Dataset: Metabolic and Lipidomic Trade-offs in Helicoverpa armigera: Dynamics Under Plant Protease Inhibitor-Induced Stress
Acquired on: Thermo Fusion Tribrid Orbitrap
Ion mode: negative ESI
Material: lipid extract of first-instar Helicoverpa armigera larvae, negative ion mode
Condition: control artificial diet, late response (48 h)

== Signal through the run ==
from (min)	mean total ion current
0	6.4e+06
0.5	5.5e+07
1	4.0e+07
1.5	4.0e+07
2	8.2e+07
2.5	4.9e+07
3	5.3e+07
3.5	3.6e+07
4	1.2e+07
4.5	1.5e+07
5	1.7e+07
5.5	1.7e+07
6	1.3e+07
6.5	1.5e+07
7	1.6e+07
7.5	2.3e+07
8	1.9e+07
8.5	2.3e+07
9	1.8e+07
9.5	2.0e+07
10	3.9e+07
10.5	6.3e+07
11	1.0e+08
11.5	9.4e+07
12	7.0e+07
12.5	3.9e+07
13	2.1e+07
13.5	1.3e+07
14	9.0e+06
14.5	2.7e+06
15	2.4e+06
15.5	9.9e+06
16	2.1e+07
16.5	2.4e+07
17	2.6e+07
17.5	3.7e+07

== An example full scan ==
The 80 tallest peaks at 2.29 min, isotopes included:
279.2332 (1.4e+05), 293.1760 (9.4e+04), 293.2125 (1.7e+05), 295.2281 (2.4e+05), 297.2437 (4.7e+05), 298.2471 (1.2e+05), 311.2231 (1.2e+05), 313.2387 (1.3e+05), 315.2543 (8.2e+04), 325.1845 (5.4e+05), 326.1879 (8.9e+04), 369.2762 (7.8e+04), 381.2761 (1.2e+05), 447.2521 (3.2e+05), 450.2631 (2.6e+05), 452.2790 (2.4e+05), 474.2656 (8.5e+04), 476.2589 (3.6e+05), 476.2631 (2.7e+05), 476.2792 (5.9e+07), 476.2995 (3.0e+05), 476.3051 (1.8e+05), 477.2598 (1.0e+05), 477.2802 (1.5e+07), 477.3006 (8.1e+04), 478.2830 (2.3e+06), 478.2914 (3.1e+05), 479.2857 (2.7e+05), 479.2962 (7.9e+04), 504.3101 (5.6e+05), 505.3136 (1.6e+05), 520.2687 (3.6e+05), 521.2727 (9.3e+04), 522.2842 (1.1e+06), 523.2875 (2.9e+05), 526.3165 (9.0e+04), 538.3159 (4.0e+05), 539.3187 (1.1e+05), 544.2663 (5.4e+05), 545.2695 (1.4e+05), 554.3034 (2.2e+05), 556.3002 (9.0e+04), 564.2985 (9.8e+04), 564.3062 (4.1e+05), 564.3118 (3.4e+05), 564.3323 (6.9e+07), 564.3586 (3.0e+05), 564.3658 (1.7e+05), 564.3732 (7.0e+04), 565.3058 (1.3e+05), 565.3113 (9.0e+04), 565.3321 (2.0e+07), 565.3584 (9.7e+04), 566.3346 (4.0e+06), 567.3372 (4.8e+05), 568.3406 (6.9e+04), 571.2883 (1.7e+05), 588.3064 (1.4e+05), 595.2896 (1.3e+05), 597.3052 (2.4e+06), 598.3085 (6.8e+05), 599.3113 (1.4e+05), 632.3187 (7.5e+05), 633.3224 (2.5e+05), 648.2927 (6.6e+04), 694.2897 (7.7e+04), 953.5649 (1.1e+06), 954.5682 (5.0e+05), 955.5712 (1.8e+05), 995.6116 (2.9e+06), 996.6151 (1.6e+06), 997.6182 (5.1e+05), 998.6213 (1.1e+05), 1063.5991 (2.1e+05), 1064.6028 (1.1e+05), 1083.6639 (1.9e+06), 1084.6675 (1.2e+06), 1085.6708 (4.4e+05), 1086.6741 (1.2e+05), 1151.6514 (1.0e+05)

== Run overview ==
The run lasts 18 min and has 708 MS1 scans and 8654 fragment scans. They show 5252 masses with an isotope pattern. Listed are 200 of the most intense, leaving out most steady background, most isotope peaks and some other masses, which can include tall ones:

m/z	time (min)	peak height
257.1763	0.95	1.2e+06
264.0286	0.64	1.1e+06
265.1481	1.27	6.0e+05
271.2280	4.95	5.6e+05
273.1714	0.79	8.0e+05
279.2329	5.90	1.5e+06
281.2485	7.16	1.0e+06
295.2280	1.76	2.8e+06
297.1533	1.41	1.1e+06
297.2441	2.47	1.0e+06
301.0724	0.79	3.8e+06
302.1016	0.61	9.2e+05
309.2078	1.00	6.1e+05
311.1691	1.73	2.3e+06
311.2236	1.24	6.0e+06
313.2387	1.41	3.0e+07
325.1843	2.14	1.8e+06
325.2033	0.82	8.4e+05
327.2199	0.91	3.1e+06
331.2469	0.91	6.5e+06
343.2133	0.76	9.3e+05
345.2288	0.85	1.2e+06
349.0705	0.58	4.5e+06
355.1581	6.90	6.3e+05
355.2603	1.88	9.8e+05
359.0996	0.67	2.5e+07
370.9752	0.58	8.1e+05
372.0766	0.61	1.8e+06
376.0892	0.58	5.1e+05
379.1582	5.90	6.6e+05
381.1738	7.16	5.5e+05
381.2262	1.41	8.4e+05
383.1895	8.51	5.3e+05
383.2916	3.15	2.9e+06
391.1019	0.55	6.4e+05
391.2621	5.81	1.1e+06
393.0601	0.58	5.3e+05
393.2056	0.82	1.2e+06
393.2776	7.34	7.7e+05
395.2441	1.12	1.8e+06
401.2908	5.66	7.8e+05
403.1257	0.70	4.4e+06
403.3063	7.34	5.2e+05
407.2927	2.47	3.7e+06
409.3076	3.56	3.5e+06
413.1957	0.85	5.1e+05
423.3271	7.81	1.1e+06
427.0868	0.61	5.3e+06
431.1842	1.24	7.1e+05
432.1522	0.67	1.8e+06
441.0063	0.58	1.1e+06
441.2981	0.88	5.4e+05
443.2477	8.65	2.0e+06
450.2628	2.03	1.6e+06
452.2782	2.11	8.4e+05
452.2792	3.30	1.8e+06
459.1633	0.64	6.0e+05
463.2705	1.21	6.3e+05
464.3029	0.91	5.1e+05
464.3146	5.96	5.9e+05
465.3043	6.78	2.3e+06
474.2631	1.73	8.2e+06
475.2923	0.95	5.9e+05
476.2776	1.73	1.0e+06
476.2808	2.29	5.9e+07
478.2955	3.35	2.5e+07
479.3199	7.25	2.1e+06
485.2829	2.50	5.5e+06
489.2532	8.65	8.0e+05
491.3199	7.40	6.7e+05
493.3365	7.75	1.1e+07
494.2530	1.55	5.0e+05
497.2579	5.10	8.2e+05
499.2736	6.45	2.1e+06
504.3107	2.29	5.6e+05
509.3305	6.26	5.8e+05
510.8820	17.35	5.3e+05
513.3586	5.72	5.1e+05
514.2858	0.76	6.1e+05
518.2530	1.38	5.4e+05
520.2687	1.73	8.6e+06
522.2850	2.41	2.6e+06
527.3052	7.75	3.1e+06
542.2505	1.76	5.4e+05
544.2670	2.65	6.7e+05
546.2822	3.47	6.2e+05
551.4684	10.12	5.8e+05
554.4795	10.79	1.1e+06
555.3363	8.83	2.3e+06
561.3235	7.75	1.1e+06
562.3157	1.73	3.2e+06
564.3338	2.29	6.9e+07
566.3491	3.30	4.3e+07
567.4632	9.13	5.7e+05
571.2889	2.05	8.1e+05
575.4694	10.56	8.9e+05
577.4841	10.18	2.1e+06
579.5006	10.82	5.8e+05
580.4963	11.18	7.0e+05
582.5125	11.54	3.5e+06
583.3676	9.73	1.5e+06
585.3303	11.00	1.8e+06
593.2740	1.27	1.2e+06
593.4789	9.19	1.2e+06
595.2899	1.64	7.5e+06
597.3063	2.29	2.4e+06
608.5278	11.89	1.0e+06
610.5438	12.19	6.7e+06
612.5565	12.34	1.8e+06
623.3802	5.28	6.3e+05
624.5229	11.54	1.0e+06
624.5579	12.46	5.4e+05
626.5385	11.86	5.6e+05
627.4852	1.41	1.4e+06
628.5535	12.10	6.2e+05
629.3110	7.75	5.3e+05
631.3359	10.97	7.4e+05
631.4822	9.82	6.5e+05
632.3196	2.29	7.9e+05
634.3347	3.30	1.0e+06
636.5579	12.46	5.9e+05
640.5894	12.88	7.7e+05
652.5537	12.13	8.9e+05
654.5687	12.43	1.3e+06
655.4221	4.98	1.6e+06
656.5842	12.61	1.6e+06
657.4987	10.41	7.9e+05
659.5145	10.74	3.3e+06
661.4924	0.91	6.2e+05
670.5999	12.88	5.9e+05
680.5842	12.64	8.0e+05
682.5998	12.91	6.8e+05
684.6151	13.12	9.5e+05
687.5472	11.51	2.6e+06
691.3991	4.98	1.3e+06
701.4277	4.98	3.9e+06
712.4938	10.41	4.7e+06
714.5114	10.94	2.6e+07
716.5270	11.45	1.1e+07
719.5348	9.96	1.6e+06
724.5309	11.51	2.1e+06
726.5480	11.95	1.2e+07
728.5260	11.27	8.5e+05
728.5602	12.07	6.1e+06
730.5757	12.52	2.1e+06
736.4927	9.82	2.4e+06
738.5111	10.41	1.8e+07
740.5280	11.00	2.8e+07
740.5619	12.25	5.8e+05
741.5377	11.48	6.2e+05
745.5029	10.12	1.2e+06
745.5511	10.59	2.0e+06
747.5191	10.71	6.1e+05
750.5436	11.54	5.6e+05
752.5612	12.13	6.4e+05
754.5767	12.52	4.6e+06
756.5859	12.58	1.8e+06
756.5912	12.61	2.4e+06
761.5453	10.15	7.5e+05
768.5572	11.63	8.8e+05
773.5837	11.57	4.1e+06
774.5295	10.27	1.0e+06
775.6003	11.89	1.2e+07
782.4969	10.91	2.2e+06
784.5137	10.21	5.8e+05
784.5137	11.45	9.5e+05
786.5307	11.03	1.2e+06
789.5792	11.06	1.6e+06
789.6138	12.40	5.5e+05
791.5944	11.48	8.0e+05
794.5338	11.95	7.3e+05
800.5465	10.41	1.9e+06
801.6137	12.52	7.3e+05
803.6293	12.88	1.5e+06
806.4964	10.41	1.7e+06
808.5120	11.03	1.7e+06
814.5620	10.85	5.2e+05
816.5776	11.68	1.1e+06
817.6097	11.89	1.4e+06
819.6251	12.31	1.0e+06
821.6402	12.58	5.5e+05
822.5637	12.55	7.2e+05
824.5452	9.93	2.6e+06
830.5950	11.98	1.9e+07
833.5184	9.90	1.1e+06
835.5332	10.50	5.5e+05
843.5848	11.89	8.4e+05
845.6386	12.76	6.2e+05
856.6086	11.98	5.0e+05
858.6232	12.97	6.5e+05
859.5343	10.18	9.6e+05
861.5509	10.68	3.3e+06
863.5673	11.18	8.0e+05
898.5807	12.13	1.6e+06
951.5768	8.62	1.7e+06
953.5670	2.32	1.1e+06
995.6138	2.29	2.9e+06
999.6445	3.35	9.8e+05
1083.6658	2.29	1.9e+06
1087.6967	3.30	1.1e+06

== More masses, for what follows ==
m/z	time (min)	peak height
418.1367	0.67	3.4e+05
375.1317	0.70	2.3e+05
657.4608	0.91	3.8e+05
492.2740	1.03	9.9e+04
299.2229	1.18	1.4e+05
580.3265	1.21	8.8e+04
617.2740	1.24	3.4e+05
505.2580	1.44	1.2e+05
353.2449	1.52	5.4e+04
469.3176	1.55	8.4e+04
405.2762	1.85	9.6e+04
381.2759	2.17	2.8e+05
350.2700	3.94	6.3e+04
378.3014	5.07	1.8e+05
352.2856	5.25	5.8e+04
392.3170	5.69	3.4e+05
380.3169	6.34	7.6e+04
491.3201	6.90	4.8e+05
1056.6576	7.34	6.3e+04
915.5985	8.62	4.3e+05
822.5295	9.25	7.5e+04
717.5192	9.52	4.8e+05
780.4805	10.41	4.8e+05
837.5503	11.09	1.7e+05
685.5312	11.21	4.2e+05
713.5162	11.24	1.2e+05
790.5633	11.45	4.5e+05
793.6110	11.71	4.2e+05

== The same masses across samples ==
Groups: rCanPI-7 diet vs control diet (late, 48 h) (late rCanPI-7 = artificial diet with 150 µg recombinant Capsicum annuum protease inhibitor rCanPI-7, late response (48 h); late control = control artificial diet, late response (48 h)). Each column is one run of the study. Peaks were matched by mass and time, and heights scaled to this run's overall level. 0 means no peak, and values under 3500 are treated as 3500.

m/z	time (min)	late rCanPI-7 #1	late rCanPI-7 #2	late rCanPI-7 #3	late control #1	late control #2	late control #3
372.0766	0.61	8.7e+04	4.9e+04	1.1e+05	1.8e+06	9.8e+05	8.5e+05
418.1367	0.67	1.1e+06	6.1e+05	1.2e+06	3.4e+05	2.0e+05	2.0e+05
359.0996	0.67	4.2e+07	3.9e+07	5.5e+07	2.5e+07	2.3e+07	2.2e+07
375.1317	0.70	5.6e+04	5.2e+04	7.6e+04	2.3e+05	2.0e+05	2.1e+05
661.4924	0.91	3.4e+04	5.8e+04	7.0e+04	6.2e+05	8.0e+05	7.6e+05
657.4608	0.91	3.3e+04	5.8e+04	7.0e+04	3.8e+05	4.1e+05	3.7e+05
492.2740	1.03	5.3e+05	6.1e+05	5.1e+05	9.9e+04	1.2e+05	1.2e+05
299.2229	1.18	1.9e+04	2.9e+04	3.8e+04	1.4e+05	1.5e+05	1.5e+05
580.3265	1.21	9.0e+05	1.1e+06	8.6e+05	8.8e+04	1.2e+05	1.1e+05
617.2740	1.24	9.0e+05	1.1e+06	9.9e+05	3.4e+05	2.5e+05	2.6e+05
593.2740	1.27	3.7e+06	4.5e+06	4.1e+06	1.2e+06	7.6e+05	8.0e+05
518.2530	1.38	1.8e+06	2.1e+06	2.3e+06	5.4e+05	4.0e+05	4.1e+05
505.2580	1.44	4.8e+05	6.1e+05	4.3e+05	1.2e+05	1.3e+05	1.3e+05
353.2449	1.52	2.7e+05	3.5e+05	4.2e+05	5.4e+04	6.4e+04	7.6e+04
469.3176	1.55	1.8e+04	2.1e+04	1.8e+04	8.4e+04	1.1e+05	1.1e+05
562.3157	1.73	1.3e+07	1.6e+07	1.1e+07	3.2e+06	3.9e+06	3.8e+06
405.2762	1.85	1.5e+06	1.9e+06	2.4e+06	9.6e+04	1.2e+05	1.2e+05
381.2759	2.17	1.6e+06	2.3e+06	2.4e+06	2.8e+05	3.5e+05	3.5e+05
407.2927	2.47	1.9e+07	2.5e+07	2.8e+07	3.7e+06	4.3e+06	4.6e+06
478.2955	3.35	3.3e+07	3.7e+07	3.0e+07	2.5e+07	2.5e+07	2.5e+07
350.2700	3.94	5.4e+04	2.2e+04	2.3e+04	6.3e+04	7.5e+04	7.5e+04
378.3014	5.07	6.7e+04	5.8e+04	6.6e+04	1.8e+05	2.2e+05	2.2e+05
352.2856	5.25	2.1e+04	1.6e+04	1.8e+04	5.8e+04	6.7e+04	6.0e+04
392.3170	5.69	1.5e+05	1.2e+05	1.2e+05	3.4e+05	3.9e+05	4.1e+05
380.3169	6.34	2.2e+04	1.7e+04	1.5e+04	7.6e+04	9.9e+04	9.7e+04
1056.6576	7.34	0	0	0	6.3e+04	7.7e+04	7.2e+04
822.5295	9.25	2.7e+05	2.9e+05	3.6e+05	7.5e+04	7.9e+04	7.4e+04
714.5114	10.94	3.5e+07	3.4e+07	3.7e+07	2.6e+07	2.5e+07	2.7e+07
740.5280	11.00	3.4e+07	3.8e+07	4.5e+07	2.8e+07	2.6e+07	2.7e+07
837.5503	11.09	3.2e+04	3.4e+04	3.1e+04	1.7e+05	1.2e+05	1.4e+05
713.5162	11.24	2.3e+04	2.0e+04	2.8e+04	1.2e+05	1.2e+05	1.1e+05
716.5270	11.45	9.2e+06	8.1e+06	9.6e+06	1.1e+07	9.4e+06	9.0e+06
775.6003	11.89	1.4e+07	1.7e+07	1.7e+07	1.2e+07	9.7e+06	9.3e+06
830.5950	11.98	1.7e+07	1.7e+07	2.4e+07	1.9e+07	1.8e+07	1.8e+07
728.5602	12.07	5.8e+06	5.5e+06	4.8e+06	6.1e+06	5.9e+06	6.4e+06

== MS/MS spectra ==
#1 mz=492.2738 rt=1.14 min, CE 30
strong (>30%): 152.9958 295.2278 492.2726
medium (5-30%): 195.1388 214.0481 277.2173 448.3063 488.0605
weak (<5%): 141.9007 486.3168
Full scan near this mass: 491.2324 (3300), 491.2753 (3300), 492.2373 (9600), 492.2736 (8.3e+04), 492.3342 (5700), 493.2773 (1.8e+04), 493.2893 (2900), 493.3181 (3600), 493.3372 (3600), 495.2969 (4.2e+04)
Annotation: Tentatively the lipid LPE 18:2;O (C23H44NO8P, [M-H]-). Estimated probability 0.89.
Peak assignments:
  152.9958 C3H6O5P-
  195.1388 C12H19O2-
  214.0481 C5H13NO6P-
  277.2173 C18H29O2-
  295.2278 C18H31O3-
  492.2726 precursor

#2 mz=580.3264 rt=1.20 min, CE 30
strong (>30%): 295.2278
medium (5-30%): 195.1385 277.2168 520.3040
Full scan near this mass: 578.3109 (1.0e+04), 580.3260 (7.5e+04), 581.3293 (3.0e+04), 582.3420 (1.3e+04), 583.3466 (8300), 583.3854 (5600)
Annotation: Tentatively the lipid LPC 18:2;O (C26H50NO8P, [M+HCOO]-). Estimated probability 0.95.
Peak assignments:
  195.1385 C12H19O2-
  277.2168 C18H29O2-
  295.2278 C18H31O3-
  520.3040 C25H47NO8P-

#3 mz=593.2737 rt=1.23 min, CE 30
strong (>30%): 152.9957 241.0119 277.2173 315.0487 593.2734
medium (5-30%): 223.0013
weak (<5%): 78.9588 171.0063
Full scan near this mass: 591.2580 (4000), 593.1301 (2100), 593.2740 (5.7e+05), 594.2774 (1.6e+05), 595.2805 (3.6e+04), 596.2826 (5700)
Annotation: [M-H]- of LPI 18:3, C27H47O12P (rule-based lipid annotation). Double-bond position and branching are not determined.
Peak assignments:
  152.9957 C3H6O5P-
  223.0013 C6H8O7P-
  241.0119 C6H10O8P-
  277.2173 C18H29O2-
  315.0487 C9H16O10P-
  593.2734 precursor

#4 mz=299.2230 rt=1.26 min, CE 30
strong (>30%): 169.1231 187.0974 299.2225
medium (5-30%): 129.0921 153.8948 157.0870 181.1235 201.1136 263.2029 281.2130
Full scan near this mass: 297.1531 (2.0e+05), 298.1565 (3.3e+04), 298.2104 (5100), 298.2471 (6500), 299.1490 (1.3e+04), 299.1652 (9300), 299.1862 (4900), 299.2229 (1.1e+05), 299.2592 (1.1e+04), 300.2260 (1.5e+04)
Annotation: Tentatively the lipid FA 17:1;O2 (C17H32O4, [M-H]-). Estimated probability 0.56.
Peak assignments:
  129.0921 C7H13O2-
  157.0870 C8H13O3-
  169.1231 C10H17O2-
  181.1235 C11H17O2-
  187.0974 C9H15O4-
  201.1136 C10H17O4-
  263.2029 C17H27O2-
  281.2130 C17H29O3-
  299.2225 precursor

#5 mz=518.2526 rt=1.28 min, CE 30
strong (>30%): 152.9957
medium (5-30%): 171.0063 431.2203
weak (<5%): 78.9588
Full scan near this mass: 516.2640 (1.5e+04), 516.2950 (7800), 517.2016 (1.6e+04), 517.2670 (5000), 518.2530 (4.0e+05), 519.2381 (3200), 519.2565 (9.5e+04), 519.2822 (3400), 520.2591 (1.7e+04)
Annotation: Lipid LPS 18:3 (C24H42NO9P, [M-H]-); chains and positions are not fixed. Estimated probability 0.96.
Peak assignments:
  152.9957 C3H6O5P-
  171.0063 C3H8O6P-
  431.2203 C21H36O7P-

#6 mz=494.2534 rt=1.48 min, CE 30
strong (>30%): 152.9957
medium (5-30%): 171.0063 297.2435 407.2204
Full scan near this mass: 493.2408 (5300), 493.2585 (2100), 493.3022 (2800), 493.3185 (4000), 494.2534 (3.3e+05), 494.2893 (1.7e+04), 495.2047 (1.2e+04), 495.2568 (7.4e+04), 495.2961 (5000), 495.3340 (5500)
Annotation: Lipid LPS 16:1 (C22H42NO9P, [M-H]-); chains and positions are not fixed. Estimated probability 0.91.
Peak assignments:
  152.9957 C3H6O5P-
  171.0063 C3H8O6P-
  297.2435 C18H33O3-
  407.2204 C19H36O7P-

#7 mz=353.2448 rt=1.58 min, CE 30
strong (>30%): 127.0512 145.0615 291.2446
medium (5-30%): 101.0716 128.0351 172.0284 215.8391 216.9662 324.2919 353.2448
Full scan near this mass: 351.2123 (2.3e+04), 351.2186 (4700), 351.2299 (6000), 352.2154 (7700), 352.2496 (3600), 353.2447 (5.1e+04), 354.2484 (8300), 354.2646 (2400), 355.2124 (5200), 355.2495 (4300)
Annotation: Tentatively the lipid FA 14:1 amide of glutamine (C19H34N2O4, [M-H]-). Estimated probability 0.62.
Peak assignments:
  101.0716 C4H9N2O-
  127.0512 C5H7N2O2-
  128.0351 C5H6NO3-
  145.0615 C5H9N2O3-
  291.2446 C18H31N2O-
  353.2448 precursor

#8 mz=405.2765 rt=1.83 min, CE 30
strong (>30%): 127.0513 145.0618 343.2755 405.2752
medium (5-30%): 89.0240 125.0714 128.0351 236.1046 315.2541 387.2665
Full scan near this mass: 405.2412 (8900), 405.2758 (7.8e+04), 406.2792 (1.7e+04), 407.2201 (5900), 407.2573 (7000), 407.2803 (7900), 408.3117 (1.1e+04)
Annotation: Probably FA 18:3 amide of glutamine, C23H38N2O4, as [M-H]-. Estimated probability 0.72.
Peak assignments:
  89.0240 C3H5O3-
  125.0714 C6H9N2O-
  127.0513 C5H7N2O2-
  128.0351 C5H6NO3-
  145.0618 C5H9N2O3-
  343.2755 C22H35N2O-
  387.2665 C23H35N2O3-
  405.2752 precursor

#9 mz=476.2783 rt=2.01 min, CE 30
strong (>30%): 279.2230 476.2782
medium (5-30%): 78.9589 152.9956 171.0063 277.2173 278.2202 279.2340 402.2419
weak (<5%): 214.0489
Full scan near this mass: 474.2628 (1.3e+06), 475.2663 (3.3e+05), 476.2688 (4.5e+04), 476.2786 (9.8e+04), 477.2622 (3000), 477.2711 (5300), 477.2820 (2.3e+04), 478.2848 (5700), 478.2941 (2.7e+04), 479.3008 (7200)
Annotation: lysophosphatidylethanolamine; LPE 18:2; C23H44NO7P; [M-H]-.
Peak assignments:
  78.9589 O3P-
  152.9956 C3H6O5P-
  171.0063 C3H8O6P-
  214.0489 C5H13NO6P-
  277.2173 C18H29O2-
  279.2340 C18H31O2-
  402.2419 C20H37NO5P-
  476.2782 precursor

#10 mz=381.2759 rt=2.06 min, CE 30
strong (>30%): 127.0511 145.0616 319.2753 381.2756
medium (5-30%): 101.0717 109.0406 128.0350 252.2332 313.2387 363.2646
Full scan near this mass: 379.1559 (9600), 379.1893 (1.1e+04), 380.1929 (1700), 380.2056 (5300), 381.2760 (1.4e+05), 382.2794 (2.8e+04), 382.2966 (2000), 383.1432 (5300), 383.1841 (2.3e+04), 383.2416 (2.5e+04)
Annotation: Tentatively the lipid FA 16:1 amide of glutamine (C21H38N2O4, [M-H]-). Estimated probability 0.68.
Peak assignments:
  101.0717 C4H9N2O-
  109.0406 C5H5N2O-
  127.0511 C5H7N2O2-
  128.0350 C5H6NO3-
  145.0616 C5H9N2O3-
  252.2332 C16H30NO-
  313.2387 C18H33O4-
  319.2753 C20H35N2O-
  363.2646 C21H35N2O3-
  381.2756 precursor

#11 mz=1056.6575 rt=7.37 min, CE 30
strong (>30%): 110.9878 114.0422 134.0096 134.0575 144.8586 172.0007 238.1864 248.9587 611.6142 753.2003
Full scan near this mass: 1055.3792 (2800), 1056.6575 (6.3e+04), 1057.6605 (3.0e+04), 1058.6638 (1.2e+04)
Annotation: Tentatively Surfactin C, CC(C)CCCCCCCCCC1CC(O)=NC(CCC(=O)O)C(O)=NC(CC(C)C)C(O)=NC(CC(C)C)C(O)=NC(C(C)C)C(O)=NC(CC(=O)O)C(O)=NC(CC(C)C)C(O)=NC(CC(C)C)C(=O)O1 or a related isomer (C53H93N7O13, [M+Na-2H]-). Estimated probability 0.57. Likely class: Peptidomimetics. This ion alone may not settle the call.
Peak assignments:
  134.0096 C3H4NO5-
  134.0575 C3H8N3O3-

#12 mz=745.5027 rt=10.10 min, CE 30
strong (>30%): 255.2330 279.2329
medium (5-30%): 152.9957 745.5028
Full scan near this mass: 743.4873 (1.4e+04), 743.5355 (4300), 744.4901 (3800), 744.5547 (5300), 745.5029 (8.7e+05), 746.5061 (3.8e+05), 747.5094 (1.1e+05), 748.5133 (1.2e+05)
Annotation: phosphatidylglycerol (or its isomer BMP); PG 16:0_18:2; C40H75O10P; [M-H]-.
Peak assignments:
  152.9957 C3H6O5P-
  255.2330 C16H31O2-
  279.2329 C18H31O2-
  745.5028 precursor

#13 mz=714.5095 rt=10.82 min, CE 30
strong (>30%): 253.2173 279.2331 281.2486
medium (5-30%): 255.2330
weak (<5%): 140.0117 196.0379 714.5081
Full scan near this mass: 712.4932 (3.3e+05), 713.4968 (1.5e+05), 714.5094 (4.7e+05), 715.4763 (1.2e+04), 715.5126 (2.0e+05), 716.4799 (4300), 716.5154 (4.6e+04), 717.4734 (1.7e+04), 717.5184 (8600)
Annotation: Level 3: PE 34:2 | C39H74NO8P | [M-H]-.
Peak assignments:
  140.0117 C2H7NO4P-
  253.2173 C16H29O2-
  255.2330 C16H31O2-
  279.2331 C18H31O2-
  281.2486 C18H33O2-
  714.5081 precursor

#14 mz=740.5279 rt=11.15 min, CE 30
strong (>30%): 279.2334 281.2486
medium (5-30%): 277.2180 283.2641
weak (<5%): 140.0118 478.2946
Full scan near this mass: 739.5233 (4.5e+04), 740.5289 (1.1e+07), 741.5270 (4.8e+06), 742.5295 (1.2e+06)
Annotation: Lipid: PE 18:1_18:2 (C41H76NO8P, [M-H]-).
Peak assignments:
  277.2180 C18H29O2-
  279.2334 C18H31O2-
  281.2486 C18H33O2-
  283.2641 C18H35O2-

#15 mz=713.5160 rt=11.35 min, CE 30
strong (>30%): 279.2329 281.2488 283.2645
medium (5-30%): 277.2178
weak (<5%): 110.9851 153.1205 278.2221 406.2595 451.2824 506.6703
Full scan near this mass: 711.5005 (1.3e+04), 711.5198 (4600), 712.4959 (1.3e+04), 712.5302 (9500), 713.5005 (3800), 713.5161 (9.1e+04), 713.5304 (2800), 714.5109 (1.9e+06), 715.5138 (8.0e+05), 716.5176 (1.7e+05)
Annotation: Tentatively CCCCCC=CCC=CCCCCCCCC(=O)OC(COC(=O)CCCCCCCCCCCCCCCCC)COP(=O)(O)OC or a related isomer (C40H75O8P, [M-H]-). Estimated probability 0.57. Likely class: Glycerophospholipids.
Peak assignments:
  110.9851 CH4O4P-
  277.2178 C18H29O2-
  279.2329 C18H31O2-
  281.2488 C18H33O2-
  283.2645 C18H35O2-

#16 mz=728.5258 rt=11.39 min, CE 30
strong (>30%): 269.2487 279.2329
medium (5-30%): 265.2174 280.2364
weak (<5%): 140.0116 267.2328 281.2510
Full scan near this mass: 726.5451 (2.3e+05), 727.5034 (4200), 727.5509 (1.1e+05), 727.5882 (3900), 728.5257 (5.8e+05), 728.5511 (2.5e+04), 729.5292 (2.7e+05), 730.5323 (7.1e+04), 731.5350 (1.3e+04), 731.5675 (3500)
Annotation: Lipid: PE 17:0_18:2 (C40H76NO8P, [M-H]-).
Peak assignments:
  265.2174 C17H29O2-
  267.2328 C17H31O2-
  269.2487 C17H33O2-
  279.2329 C18H31O2-

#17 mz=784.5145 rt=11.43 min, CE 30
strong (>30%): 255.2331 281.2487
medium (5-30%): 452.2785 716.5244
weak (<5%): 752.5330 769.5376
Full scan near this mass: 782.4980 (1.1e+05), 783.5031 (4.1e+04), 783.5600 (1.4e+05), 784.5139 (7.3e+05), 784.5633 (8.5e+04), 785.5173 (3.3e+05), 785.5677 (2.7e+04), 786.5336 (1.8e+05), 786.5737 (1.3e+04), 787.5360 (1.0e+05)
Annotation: Probably PE 34:1, C39H76NO8P, as [M-H+HCOONa]-. This ion alone may not settle the call. Estimated probability 0.81.
Peak assignments:
  255.2331 C16H31O2-
  281.2487 C18H33O2-

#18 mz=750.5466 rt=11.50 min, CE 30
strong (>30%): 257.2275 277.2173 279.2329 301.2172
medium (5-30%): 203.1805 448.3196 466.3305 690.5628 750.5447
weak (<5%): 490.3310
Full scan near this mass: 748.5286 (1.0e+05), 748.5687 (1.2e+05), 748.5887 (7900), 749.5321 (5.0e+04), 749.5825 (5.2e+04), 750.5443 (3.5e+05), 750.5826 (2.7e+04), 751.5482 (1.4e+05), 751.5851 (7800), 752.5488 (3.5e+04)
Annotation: Lipid PE O-38:5 (C43H78NO7P, [M-H]-); chains and positions are not fixed. Estimated probability 0.90.
Peak assignments:
  203.1805 C15H23-
  257.2275 C19H29-
  277.2173 C18H29O2-
  279.2329 C18H31O2-
  301.2172 C20H29O2-
  448.3196 C23H47NO5P-
  466.3305 C23H49NO6P-
  750.5447 precursor

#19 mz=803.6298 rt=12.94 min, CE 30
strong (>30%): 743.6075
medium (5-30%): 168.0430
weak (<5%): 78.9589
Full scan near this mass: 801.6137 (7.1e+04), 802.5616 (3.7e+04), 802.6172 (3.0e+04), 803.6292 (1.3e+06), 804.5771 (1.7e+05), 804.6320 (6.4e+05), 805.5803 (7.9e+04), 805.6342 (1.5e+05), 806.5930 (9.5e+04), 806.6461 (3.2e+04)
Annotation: Lipid SM 38:1;O2 (C43H87N2O6P, [M+HCOO]-); chains and positions are not fixed. Estimated probability 0.99.
Peak assignments:
  168.0430 C4H11NO4P-
  743.6075 C42H84N2O6P-

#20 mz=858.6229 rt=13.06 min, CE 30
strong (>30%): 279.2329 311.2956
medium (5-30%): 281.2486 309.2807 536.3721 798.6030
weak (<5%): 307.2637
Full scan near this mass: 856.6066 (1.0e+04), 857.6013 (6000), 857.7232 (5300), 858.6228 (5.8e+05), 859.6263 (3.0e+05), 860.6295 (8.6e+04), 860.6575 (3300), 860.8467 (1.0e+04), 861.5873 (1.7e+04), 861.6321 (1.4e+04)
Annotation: phosphatidylcholine; PC 18:2_20:0; C46H88NO8P; [M+HCOO]-.
Peak assignments:
  279.2329 C18H31O2-
  281.2486 C18H33O2-
  309.2807 C20H37O2-
  311.2956 C20H39O2-
  536.3721 C27H55NO7P-
  798.6030 C45H85NO8P-

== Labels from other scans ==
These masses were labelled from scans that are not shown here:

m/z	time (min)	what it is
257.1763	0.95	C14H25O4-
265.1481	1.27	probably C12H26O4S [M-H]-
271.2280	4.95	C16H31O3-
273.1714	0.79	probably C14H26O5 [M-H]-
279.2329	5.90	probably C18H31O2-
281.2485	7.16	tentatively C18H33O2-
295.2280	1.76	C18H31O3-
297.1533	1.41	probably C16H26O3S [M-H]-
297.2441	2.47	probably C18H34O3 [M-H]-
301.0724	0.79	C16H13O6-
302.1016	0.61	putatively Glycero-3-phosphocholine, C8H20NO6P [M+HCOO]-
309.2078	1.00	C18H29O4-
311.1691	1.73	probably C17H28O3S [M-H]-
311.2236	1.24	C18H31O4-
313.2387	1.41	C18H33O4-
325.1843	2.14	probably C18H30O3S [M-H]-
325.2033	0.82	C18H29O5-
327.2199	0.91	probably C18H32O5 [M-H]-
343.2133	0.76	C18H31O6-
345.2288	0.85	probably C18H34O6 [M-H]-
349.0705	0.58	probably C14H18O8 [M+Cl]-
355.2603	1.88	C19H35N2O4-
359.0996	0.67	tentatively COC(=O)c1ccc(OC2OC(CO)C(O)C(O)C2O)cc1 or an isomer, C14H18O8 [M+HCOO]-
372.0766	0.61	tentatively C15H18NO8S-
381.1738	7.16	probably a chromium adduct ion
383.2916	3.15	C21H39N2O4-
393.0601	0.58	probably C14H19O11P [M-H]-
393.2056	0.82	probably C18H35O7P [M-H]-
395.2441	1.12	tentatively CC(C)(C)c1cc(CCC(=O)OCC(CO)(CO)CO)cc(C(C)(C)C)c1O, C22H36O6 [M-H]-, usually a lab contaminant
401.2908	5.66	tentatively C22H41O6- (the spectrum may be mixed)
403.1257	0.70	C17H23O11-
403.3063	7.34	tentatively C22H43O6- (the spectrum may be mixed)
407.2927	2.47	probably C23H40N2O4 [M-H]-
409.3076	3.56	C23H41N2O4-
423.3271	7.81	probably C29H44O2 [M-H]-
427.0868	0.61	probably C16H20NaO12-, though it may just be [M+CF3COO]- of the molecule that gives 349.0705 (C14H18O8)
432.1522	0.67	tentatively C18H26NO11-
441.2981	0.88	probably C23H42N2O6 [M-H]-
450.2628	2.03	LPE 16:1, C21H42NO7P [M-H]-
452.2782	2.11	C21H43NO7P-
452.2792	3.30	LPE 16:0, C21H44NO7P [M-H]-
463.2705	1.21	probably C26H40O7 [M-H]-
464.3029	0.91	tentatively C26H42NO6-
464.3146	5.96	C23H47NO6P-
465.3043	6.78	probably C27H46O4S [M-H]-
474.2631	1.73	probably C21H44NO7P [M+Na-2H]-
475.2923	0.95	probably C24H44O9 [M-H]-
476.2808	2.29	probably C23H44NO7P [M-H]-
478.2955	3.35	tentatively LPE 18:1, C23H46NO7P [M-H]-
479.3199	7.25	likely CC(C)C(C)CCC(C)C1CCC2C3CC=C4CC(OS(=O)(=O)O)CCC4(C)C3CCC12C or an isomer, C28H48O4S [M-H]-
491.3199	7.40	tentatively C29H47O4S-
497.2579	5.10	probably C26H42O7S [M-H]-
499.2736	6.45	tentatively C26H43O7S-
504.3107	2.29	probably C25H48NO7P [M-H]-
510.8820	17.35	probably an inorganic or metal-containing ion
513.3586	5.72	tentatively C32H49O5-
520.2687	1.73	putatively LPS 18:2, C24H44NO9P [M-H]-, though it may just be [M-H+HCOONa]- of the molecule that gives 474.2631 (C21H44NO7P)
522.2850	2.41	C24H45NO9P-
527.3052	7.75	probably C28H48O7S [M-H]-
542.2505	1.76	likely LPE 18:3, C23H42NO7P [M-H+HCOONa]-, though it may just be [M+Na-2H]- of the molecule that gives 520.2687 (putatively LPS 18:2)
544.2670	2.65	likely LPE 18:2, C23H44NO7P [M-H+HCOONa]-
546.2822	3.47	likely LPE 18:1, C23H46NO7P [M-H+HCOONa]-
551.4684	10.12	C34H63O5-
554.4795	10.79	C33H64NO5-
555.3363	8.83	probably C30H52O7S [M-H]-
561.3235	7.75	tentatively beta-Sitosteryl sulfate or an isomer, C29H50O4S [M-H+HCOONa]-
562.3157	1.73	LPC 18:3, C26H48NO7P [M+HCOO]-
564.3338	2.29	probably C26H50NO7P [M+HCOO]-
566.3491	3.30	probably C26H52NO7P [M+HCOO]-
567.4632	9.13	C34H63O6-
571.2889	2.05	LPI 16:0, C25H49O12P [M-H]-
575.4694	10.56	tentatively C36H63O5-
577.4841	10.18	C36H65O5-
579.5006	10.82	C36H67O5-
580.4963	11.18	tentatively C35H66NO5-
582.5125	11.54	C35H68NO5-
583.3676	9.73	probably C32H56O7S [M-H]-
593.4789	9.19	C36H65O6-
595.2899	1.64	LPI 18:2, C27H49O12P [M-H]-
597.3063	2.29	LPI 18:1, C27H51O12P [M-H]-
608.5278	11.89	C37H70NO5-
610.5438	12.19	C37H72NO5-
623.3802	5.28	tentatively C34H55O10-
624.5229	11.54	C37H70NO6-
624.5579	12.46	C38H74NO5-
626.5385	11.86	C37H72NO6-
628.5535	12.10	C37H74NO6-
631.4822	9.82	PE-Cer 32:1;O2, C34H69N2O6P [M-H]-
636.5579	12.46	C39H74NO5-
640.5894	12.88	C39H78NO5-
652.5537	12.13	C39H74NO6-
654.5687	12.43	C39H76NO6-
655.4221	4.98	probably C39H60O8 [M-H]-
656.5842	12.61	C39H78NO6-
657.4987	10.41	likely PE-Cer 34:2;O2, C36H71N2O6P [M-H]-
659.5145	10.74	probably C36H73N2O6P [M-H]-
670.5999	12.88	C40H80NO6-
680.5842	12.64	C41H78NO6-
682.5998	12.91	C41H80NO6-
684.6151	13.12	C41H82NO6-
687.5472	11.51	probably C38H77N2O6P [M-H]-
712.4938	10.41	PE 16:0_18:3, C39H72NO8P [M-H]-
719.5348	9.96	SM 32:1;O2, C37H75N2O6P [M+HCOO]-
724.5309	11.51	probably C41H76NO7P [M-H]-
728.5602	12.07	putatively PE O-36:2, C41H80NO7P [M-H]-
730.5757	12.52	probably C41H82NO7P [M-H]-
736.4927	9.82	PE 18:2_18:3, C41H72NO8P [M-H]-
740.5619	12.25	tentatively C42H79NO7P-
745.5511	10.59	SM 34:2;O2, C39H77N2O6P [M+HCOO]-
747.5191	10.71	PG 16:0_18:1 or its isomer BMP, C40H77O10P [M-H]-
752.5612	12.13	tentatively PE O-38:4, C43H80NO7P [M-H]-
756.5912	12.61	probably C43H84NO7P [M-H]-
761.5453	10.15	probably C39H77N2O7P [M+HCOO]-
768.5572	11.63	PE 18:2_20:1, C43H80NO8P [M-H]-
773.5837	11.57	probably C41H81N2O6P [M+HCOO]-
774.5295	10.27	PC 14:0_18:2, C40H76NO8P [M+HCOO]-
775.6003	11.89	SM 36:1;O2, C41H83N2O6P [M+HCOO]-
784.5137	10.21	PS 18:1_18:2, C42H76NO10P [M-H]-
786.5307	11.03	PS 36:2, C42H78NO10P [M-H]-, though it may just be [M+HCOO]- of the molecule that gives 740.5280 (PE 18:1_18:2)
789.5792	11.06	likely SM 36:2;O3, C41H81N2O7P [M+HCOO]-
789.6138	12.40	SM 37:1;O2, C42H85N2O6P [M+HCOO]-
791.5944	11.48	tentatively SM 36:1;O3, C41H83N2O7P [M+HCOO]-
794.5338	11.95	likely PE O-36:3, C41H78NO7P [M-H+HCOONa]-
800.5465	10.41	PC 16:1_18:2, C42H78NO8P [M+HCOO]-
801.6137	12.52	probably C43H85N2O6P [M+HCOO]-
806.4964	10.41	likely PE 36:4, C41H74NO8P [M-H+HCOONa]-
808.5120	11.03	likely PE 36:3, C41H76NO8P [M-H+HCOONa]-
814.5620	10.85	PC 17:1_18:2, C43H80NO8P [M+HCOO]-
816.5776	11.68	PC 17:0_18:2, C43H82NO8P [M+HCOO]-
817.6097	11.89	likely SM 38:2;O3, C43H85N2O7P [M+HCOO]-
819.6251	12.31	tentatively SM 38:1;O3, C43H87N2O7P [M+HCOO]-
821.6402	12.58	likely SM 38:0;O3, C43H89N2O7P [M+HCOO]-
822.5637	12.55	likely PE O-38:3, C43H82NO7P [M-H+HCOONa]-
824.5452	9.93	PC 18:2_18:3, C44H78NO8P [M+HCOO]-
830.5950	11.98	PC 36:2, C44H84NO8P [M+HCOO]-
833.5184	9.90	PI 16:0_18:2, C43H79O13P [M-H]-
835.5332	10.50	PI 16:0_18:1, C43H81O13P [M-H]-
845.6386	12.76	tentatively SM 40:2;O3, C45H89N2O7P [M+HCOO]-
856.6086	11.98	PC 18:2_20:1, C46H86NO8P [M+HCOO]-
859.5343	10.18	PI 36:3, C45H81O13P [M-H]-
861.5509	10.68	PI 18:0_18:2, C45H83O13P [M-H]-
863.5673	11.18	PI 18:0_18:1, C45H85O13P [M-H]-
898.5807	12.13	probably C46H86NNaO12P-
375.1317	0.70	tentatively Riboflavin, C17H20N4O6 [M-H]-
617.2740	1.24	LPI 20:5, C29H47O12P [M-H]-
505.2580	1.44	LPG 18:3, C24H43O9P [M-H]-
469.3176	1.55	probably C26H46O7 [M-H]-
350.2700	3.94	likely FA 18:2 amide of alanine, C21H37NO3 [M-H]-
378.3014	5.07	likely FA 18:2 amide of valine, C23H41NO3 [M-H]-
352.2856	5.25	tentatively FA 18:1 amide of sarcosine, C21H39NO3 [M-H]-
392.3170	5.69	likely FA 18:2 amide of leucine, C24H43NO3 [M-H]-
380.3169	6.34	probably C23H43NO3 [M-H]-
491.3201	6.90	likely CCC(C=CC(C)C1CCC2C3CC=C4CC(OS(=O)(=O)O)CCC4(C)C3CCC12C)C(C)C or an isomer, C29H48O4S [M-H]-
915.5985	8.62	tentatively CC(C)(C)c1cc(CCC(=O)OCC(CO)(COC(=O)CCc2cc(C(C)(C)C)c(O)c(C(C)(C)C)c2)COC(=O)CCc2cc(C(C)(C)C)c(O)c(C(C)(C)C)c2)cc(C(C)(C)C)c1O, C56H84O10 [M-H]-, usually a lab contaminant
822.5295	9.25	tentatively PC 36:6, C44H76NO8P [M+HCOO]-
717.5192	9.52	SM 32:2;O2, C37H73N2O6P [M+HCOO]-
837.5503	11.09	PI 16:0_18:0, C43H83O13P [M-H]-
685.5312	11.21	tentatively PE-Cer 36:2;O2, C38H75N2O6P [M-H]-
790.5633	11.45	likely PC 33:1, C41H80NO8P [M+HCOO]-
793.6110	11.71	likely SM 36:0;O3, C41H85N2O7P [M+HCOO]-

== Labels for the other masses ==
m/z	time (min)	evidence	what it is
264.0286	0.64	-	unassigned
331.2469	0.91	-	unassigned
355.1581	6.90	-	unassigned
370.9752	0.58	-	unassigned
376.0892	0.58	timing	probably [M+NO3]- of the molecule that gives 349.0705 (C14H18O8)
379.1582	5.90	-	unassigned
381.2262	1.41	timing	probably [M-H+HCOONa]- of the molecule that gives 313.2387 (C18H34O4)
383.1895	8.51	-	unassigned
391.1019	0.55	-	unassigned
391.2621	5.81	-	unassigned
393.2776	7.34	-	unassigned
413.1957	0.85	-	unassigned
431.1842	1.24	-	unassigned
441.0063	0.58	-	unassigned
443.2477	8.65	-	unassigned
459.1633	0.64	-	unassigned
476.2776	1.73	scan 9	LPE 18:2, C23H44NO7P [M-H]-
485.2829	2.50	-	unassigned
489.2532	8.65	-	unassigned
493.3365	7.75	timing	probably [M-H]- of the molecule that gives 561.3235 (tentatively beta-Sitosteryl sulfate or an isomer)
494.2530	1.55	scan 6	LPS 16:1, C22H42NO9P [M-H]-
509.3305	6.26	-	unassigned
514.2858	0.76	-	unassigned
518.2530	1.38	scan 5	LPS 18:3, C24H42NO9P [M-H]-
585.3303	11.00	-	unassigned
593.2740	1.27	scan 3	LPI 18:3, C27H47O12P [M-H]-
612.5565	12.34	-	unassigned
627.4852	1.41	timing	probably [2M-H]- of the molecule that gives 313.2387 (C18H34O4)
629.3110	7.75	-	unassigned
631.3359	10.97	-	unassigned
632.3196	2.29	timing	probably [M+HCOO+HCOONa]- of the molecule that gives 564.3338 (C26H50NO7P)
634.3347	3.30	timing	probably [M+HCOO+HCOONa]- of the molecule that gives 566.3491 (C26H52NO7P)
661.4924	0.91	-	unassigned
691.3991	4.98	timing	probably [M+Cl]- of the molecule that gives 655.4221 (C39H60O8)
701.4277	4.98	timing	probably [M+HCOO]- of the molecule that gives 655.4221 (C39H60O8)
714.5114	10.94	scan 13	PE 34:2, C39H74NO8P [M-H]-
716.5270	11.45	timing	probably [M-H]- of the molecule that gives 784.5137 (likely PE 34:1)
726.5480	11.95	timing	probably [M-H]- of the molecule that gives 794.5338 (likely PE O-36:3)
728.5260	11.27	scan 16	PE 17:0_18:2, C40H76NO8P [M-H]-
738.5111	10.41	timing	probably [M-H]- of the molecule that gives 806.4964 (likely PE 36:4)
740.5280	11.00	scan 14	PE 18:1_18:2, C41H76NO8P [M-H]-
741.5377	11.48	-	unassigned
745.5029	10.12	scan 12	PG 16:0_18:2 or its isomer BMP, C40H75O10P [M-H]-
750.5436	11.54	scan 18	PE O-38:5, C43H78NO7P [M-H]-
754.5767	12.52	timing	probably [M-H]- of the molecule that gives 822.5637 (likely PE O-38:3)
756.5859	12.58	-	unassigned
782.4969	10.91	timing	probably [M-H+HCOONa]- of the molecule that gives 714.5114 (PE 34:2)
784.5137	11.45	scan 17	likely PE 34:1, C39H76NO8P [M-H+HCOONa]-
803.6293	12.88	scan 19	SM 38:1;O2, C43H87N2O6P [M+HCOO]-
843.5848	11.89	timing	probably [M+HCOO+HCOONa]- of the molecule that gives 775.6003 (SM 36:1;O2)
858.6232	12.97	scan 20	PC 18:2_20:0, C46H88NO8P [M+HCOO]-
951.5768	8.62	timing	probably [M+Cl]- of the molecule that gives 915.5985 (C56H84O10), usually a lab contaminant
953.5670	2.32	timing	probably [2M-H]- of the molecule that gives 476.2808 (C23H44NO7P)
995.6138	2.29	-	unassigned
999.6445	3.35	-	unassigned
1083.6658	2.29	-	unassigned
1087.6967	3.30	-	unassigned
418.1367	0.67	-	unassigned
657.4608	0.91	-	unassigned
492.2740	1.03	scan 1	tentatively LPE 18:2;O, C23H44NO8P [M-H]-
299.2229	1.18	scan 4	tentatively FA 17:1;O2, C17H32O4 [M-H]-
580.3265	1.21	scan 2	tentatively LPC 18:2;O, C26H50NO8P [M+HCOO]-
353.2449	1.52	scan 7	tentatively FA 14:1 amide of glutamine, C19H34N2O4 [M-H]-
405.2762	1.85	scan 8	likely FA 18:3 amide of glutamine, C23H38N2O4 [M-H]-
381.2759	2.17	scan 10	tentatively FA 16:1 amide of glutamine, C21H38N2O4 [M-H]-
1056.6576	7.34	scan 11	tentatively Surfactin C or an isomer, C53H93N7O13 [M+Na-2H]-
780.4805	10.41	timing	probably [M-H+HCOONa]- of the molecule that gives 712.4938 (PE 16:0_18:3)
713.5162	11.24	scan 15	tentatively CCCCCC=CCC=CCCCCCCCC(=O)OC(COC(=O)CCCCCCCCCCCCCCCCC)COP(=O)(O)OC or an isomer, C40H75O8P [M-H]-

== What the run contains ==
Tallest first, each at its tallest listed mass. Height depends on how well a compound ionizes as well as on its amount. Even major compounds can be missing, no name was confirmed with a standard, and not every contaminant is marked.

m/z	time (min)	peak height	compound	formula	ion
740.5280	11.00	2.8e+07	PE 18:1_18:2	C41H76NO8P	[M-H]-
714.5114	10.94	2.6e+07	PE 34:2	C39H74NO8P	[M-H]-
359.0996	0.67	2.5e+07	tentatively COC(=O)c1ccc(OC2OC(CO)C(O)C(O)C2O)cc1 or an isomer	C14H18O8	[M+HCOO]-
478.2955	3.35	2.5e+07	tentatively LPE 18:1	C23H46NO7P	[M-H]-
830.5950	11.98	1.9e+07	PC 36:2	C44H84NO8P	[M+HCOO]-
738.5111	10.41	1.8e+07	likely PE 36:4	C41H74NO8P	probably [M-H]-
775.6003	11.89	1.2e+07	SM 36:1;O2	C41H83N2O6P	[M+HCOO]-
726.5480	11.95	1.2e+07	likely PE O-36:3	C41H78NO7P	probably [M-H]-
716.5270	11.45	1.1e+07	likely PE 34:1	C39H76NO8P	probably [M-H]-
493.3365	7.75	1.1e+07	tentatively beta-Sitosteryl sulfate or an isomer	C29H50O4S	probably [M-H]-
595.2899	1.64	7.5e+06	LPI 18:2	C27H49O12P	[M-H]-
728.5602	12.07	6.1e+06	putatively PE O-36:2	C41H80NO7P	[M-H]-
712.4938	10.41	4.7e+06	PE 16:0_18:3	C39H72NO8P	[M-H]-
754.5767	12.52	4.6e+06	likely PE O-38:3	C43H82NO7P	probably [M-H]-
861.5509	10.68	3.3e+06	PI 18:0_18:2	C45H83O13P	[M-H]-
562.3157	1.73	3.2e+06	LPC 18:3	C26H48NO7P	[M+HCOO]-
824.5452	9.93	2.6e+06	PC 18:2_18:3	C44H78NO8P	[M+HCOO]-
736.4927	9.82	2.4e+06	PE 18:2_18:3	C41H72NO8P	[M-H]-
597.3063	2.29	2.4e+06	LPI 18:1	C27H51O12P	[M-H]-
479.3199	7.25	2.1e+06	likely CC(C)C(C)CCC(C)C1CCC2C3CC=C4CC(OS(=O)(=O)O)CCC4(C)C3CCC12C or an isomer	C28H48O4S	[M-H]-
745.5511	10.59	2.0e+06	SM 34:2;O2	C39H77N2O6P	[M+HCOO]-
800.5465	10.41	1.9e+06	PC 16:1_18:2	C42H78NO8P	[M+HCOO]-
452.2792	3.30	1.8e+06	LPE 16:0	C21H44NO7P	[M-H]-
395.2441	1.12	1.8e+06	tentatively CC(C)(C)c1cc(CCC(=O)OCC(CO)(CO)CO)cc(C(C)(C)C)c1O, usually a lab contaminant	C22H36O6	[M-H]-
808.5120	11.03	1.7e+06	likely PE 36:3	C41H76NO8P	[M-H+HCOONa]-
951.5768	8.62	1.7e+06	tentatively CC(C)(C)c1cc(CCC(=O)OCC(CO)(COC(=O)CCc2cc(C(C)(C)C)c(O)c(C(C)(C)C)c2)COC(=O)CCc2cc(C(C)(C)C)c(O)c(C(C)(C)C)c2)cc(C(C)(C)C)c1O, usually a lab contaminant	C56H84O10	probably [M+Cl]-
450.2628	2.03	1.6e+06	LPE 16:1	C21H42NO7P	[M-H]-
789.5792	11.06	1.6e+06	likely SM 36:2;O3	C41H81N2O7P	[M+HCOO]-
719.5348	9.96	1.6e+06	SM 32:1;O2	C37H75N2O6P	[M+HCOO]-
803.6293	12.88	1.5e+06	SM 38:1;O2	C43H87N2O6P	[M+HCOO]-
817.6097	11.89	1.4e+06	likely SM 38:2;O3	C43H85N2O7P	[M+HCOO]-
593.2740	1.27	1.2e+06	LPI 18:3	C27H47O12P	[M-H]-
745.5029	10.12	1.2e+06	PG 16:0_18:2 or its isomer BMP	C40H75O10P	[M-H]-
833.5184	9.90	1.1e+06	PI 16:0_18:2	C43H79O13P	[M-H]-
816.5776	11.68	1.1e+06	PC 17:0_18:2	C43H82NO8P	[M+HCOO]-
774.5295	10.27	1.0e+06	PC 14:0_18:2	C40H76NO8P	[M+HCOO]-
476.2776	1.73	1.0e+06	LPE 18:2	C23H44NO7P	[M-H]-
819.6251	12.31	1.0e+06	tentatively SM 38:1;O3	C43H87N2O7P	[M+HCOO]-
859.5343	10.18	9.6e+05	PI 36:3	C45H81O13P	[M-H]-
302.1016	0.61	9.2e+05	putatively Glycero-3-phosphocholine	C8H20NO6P	[M+HCOO]-
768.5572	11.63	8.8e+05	PE 18:2_20:1	C43H80NO8P	[M-H]-
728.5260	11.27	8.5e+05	PE 17:0_18:2	C40H76NO8P	[M-H]-
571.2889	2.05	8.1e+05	LPI 16:0	C25H49O12P	[M-H]-
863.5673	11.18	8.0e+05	PI 18:0_18:1	C45H85O13P	[M-H]-
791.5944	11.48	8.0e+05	tentatively SM 36:1;O3	C41H83N2O7P	[M+HCOO]-
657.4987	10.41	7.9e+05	likely PE-Cer 34:2;O2	C36H71N2O6P	[M-H]-
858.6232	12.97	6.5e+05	PC 18:2_20:0	C46H88NO8P	[M+HCOO]-
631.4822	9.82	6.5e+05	PE-Cer 32:1;O2	C34H69N2O6P	[M-H]-
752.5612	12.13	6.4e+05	tentatively PE O-38:4	C43H80NO7P	[M-H]-
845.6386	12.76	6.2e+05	tentatively SM 40:2;O3	C45H89N2O7P	[M+HCOO]-
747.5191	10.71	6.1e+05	PG 16:0_18:1 or its isomer BMP	C40H77O10P	[M-H]-
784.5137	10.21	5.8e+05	PS 18:1_18:2	C42H76NO10P	[M-H]-
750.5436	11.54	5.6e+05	PE O-38:5	C43H78NO7P	[M-H]-
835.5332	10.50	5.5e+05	PI 16:0_18:1	C43H81O13P	[M-H]-
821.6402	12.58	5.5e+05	likely SM 38:0;O3	C43H89N2O7P	[M+HCOO]-
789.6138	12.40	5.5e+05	SM 37:1;O2	C42H85N2O6P	[M+HCOO]-
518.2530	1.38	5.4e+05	LPS 18:3	C24H42NO9P	[M-H]-
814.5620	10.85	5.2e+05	PC 17:1_18:2	C43H80NO8P	[M+HCOO]-
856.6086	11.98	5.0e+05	PC 18:2_20:1	C46H86NO8P	[M+HCOO]-
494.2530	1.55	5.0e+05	LPS 16:1	C22H42NO9P	[M-H]-
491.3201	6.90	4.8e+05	likely CCC(C=CC(C)C1CCC2C3CC=C4CC(OS(=O)(=O)O)CCC4(C)C3CCC12C)C(C)C or an isomer	C29H48O4S	[M-H]-
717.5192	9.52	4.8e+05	SM 32:2;O2	C37H73N2O6P	[M+HCOO]-
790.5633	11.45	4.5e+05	likely PC 33:1	C41H80NO8P	[M+HCOO]-
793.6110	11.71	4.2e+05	likely SM 36:0;O3	C41H85N2O7P	[M+HCOO]-
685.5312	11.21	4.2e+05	tentatively PE-Cer 36:2;O2	C38H75N2O6P	[M-H]-

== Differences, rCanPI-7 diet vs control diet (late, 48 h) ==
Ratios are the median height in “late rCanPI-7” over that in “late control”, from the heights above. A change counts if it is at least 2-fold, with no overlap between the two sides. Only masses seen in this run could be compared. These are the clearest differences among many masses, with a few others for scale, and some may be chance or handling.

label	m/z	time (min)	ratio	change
likely FA 18:3 amide of glutamine, C23H38N2O4 [M-H]-	405.2762	1.85	16	higher in late rCanPI-7
tentatively LPC 18:2;O, C26H50NO8P [M+HCOO]-	580.3265	1.21	8.2	higher in late rCanPI-7
tentatively FA 16:1 amide of glutamine, C21H38N2O4 [M-H]-	381.2759	2.17	6.6	higher in late rCanPI-7
probably C23H40N2O4 [M-H]-	407.2927	2.47	5.8	higher in late rCanPI-7
unassigned	418.1367	0.67	5.5	higher in late rCanPI-7
tentatively FA 14:1 amide of glutamine, C19H34N2O4 [M-H]-	353.2449	1.52	5.5	higher in late rCanPI-7
LPI 18:3, C27H47O12P [M-H]-	593.2740	1.27	5.1	higher in late rCanPI-7
LPS 18:3, C24H42NO9P [M-H]-	518.2530	1.38	5.1	higher in late rCanPI-7
tentatively LPE 18:2;O, C23H44NO8P [M-H]-	492.2740	1.03	4.4	higher in late rCanPI-7
tentatively PC 36:6, C44H76NO8P [M+HCOO]-	822.5295	9.25	3.9	higher in late rCanPI-7
LPI 20:5, C29H47O12P [M-H]-	617.2740	1.24	3.8	higher in late rCanPI-7
LPG 18:3, C24H43O9P [M-H]-	505.2580	1.44	3.7	higher in late rCanPI-7
LPC 18:3, C26H48NO7P [M+HCOO]-	562.3157	1.73	3.4	higher in late rCanPI-7
tentatively COC(=O)c1ccc(OC2OC(CO)C(O)C(O)C2O)cc1 or an isomer, C14H18O8 [M+HCOO]-	359.0996	0.67	1.8	no clear change
SM 36:1;O2, C41H83N2O6P [M+HCOO]-	775.6003	11.89	1.8	no clear change
PE 18:1_18:2, C41H76NO8P [M-H]-	740.5280	11.00	1.4	no clear change
PE 34:2, C39H74NO8P [M-H]-	714.5114	10.94	1.3	no clear change
tentatively LPE 18:1, C23H46NO7P [M-H]-	478.2955	3.35	1.3	no clear change
probably [M-H]- of the molecule that gives 784.5137 (likely PE 34:1)	716.5270	11.45	0.98	no clear change
PC 36:2, C44H84NO8P [M+HCOO]-	830.5950	11.98	0.94	no clear change
putatively PE O-36:2, C41H80NO7P [M-H]-	728.5602	12.07	0.9	no clear change
likely FA 18:2 amide of leucine, C24H43NO3 [M-H]-	392.3170	5.69	0.31	lower in late rCanPI-7
likely FA 18:2 amide of alanine, C21H37NO3 [M-H]-	350.2700	3.94	0.31	lower in late rCanPI-7
likely FA 18:2 amide of valine, C23H41NO3 [M-H]-	378.3014	5.07	0.3	lower in late rCanPI-7
tentatively FA 18:1 amide of sarcosine, C21H39NO3 [M-H]-	352.2856	5.25	0.3	lower in late rCanPI-7
tentatively Riboflavin, C17H20N4O6 [M-H]-	375.1317	0.70	0.27	lower in late rCanPI-7
PI 16:0_18:0, C43H83O13P [M-H]-	837.5503	11.09	0.23	lower in late rCanPI-7
tentatively FA 17:1;O2, C17H32O4 [M-H]-	299.2229	1.18	0.19	lower in late rCanPI-7
tentatively CCCCCC=CCC=CCCCCCCCC(=O)OC(COC(=O)CCCCCCCCCCCCCCCCC)COP(=O)(O)OC or an isomer, C40H75O8P [M-H]-	713.5162	11.24	0.19	lower in late rCanPI-7
probably C23H43NO3 [M-H]-	380.3169	6.34	0.18	lower in late rCanPI-7
probably C26H46O7 [M-H]-	469.3176	1.55	0.16	lower in late rCanPI-7
unassigned	657.4608	0.91	0.15	lower in late rCanPI-7
tentatively C15H18NO8S-	372.0766	0.61	0.089	lower in late rCanPI-7
unassigned	661.4924	0.91	0.076	lower in late rCanPI-7
tentatively Surfactin C or an isomer, C53H93N7O13 [M+Na-2H]-	1056.6576	7.34	under 0.049	lower in late rCanPI-7, where it was not detected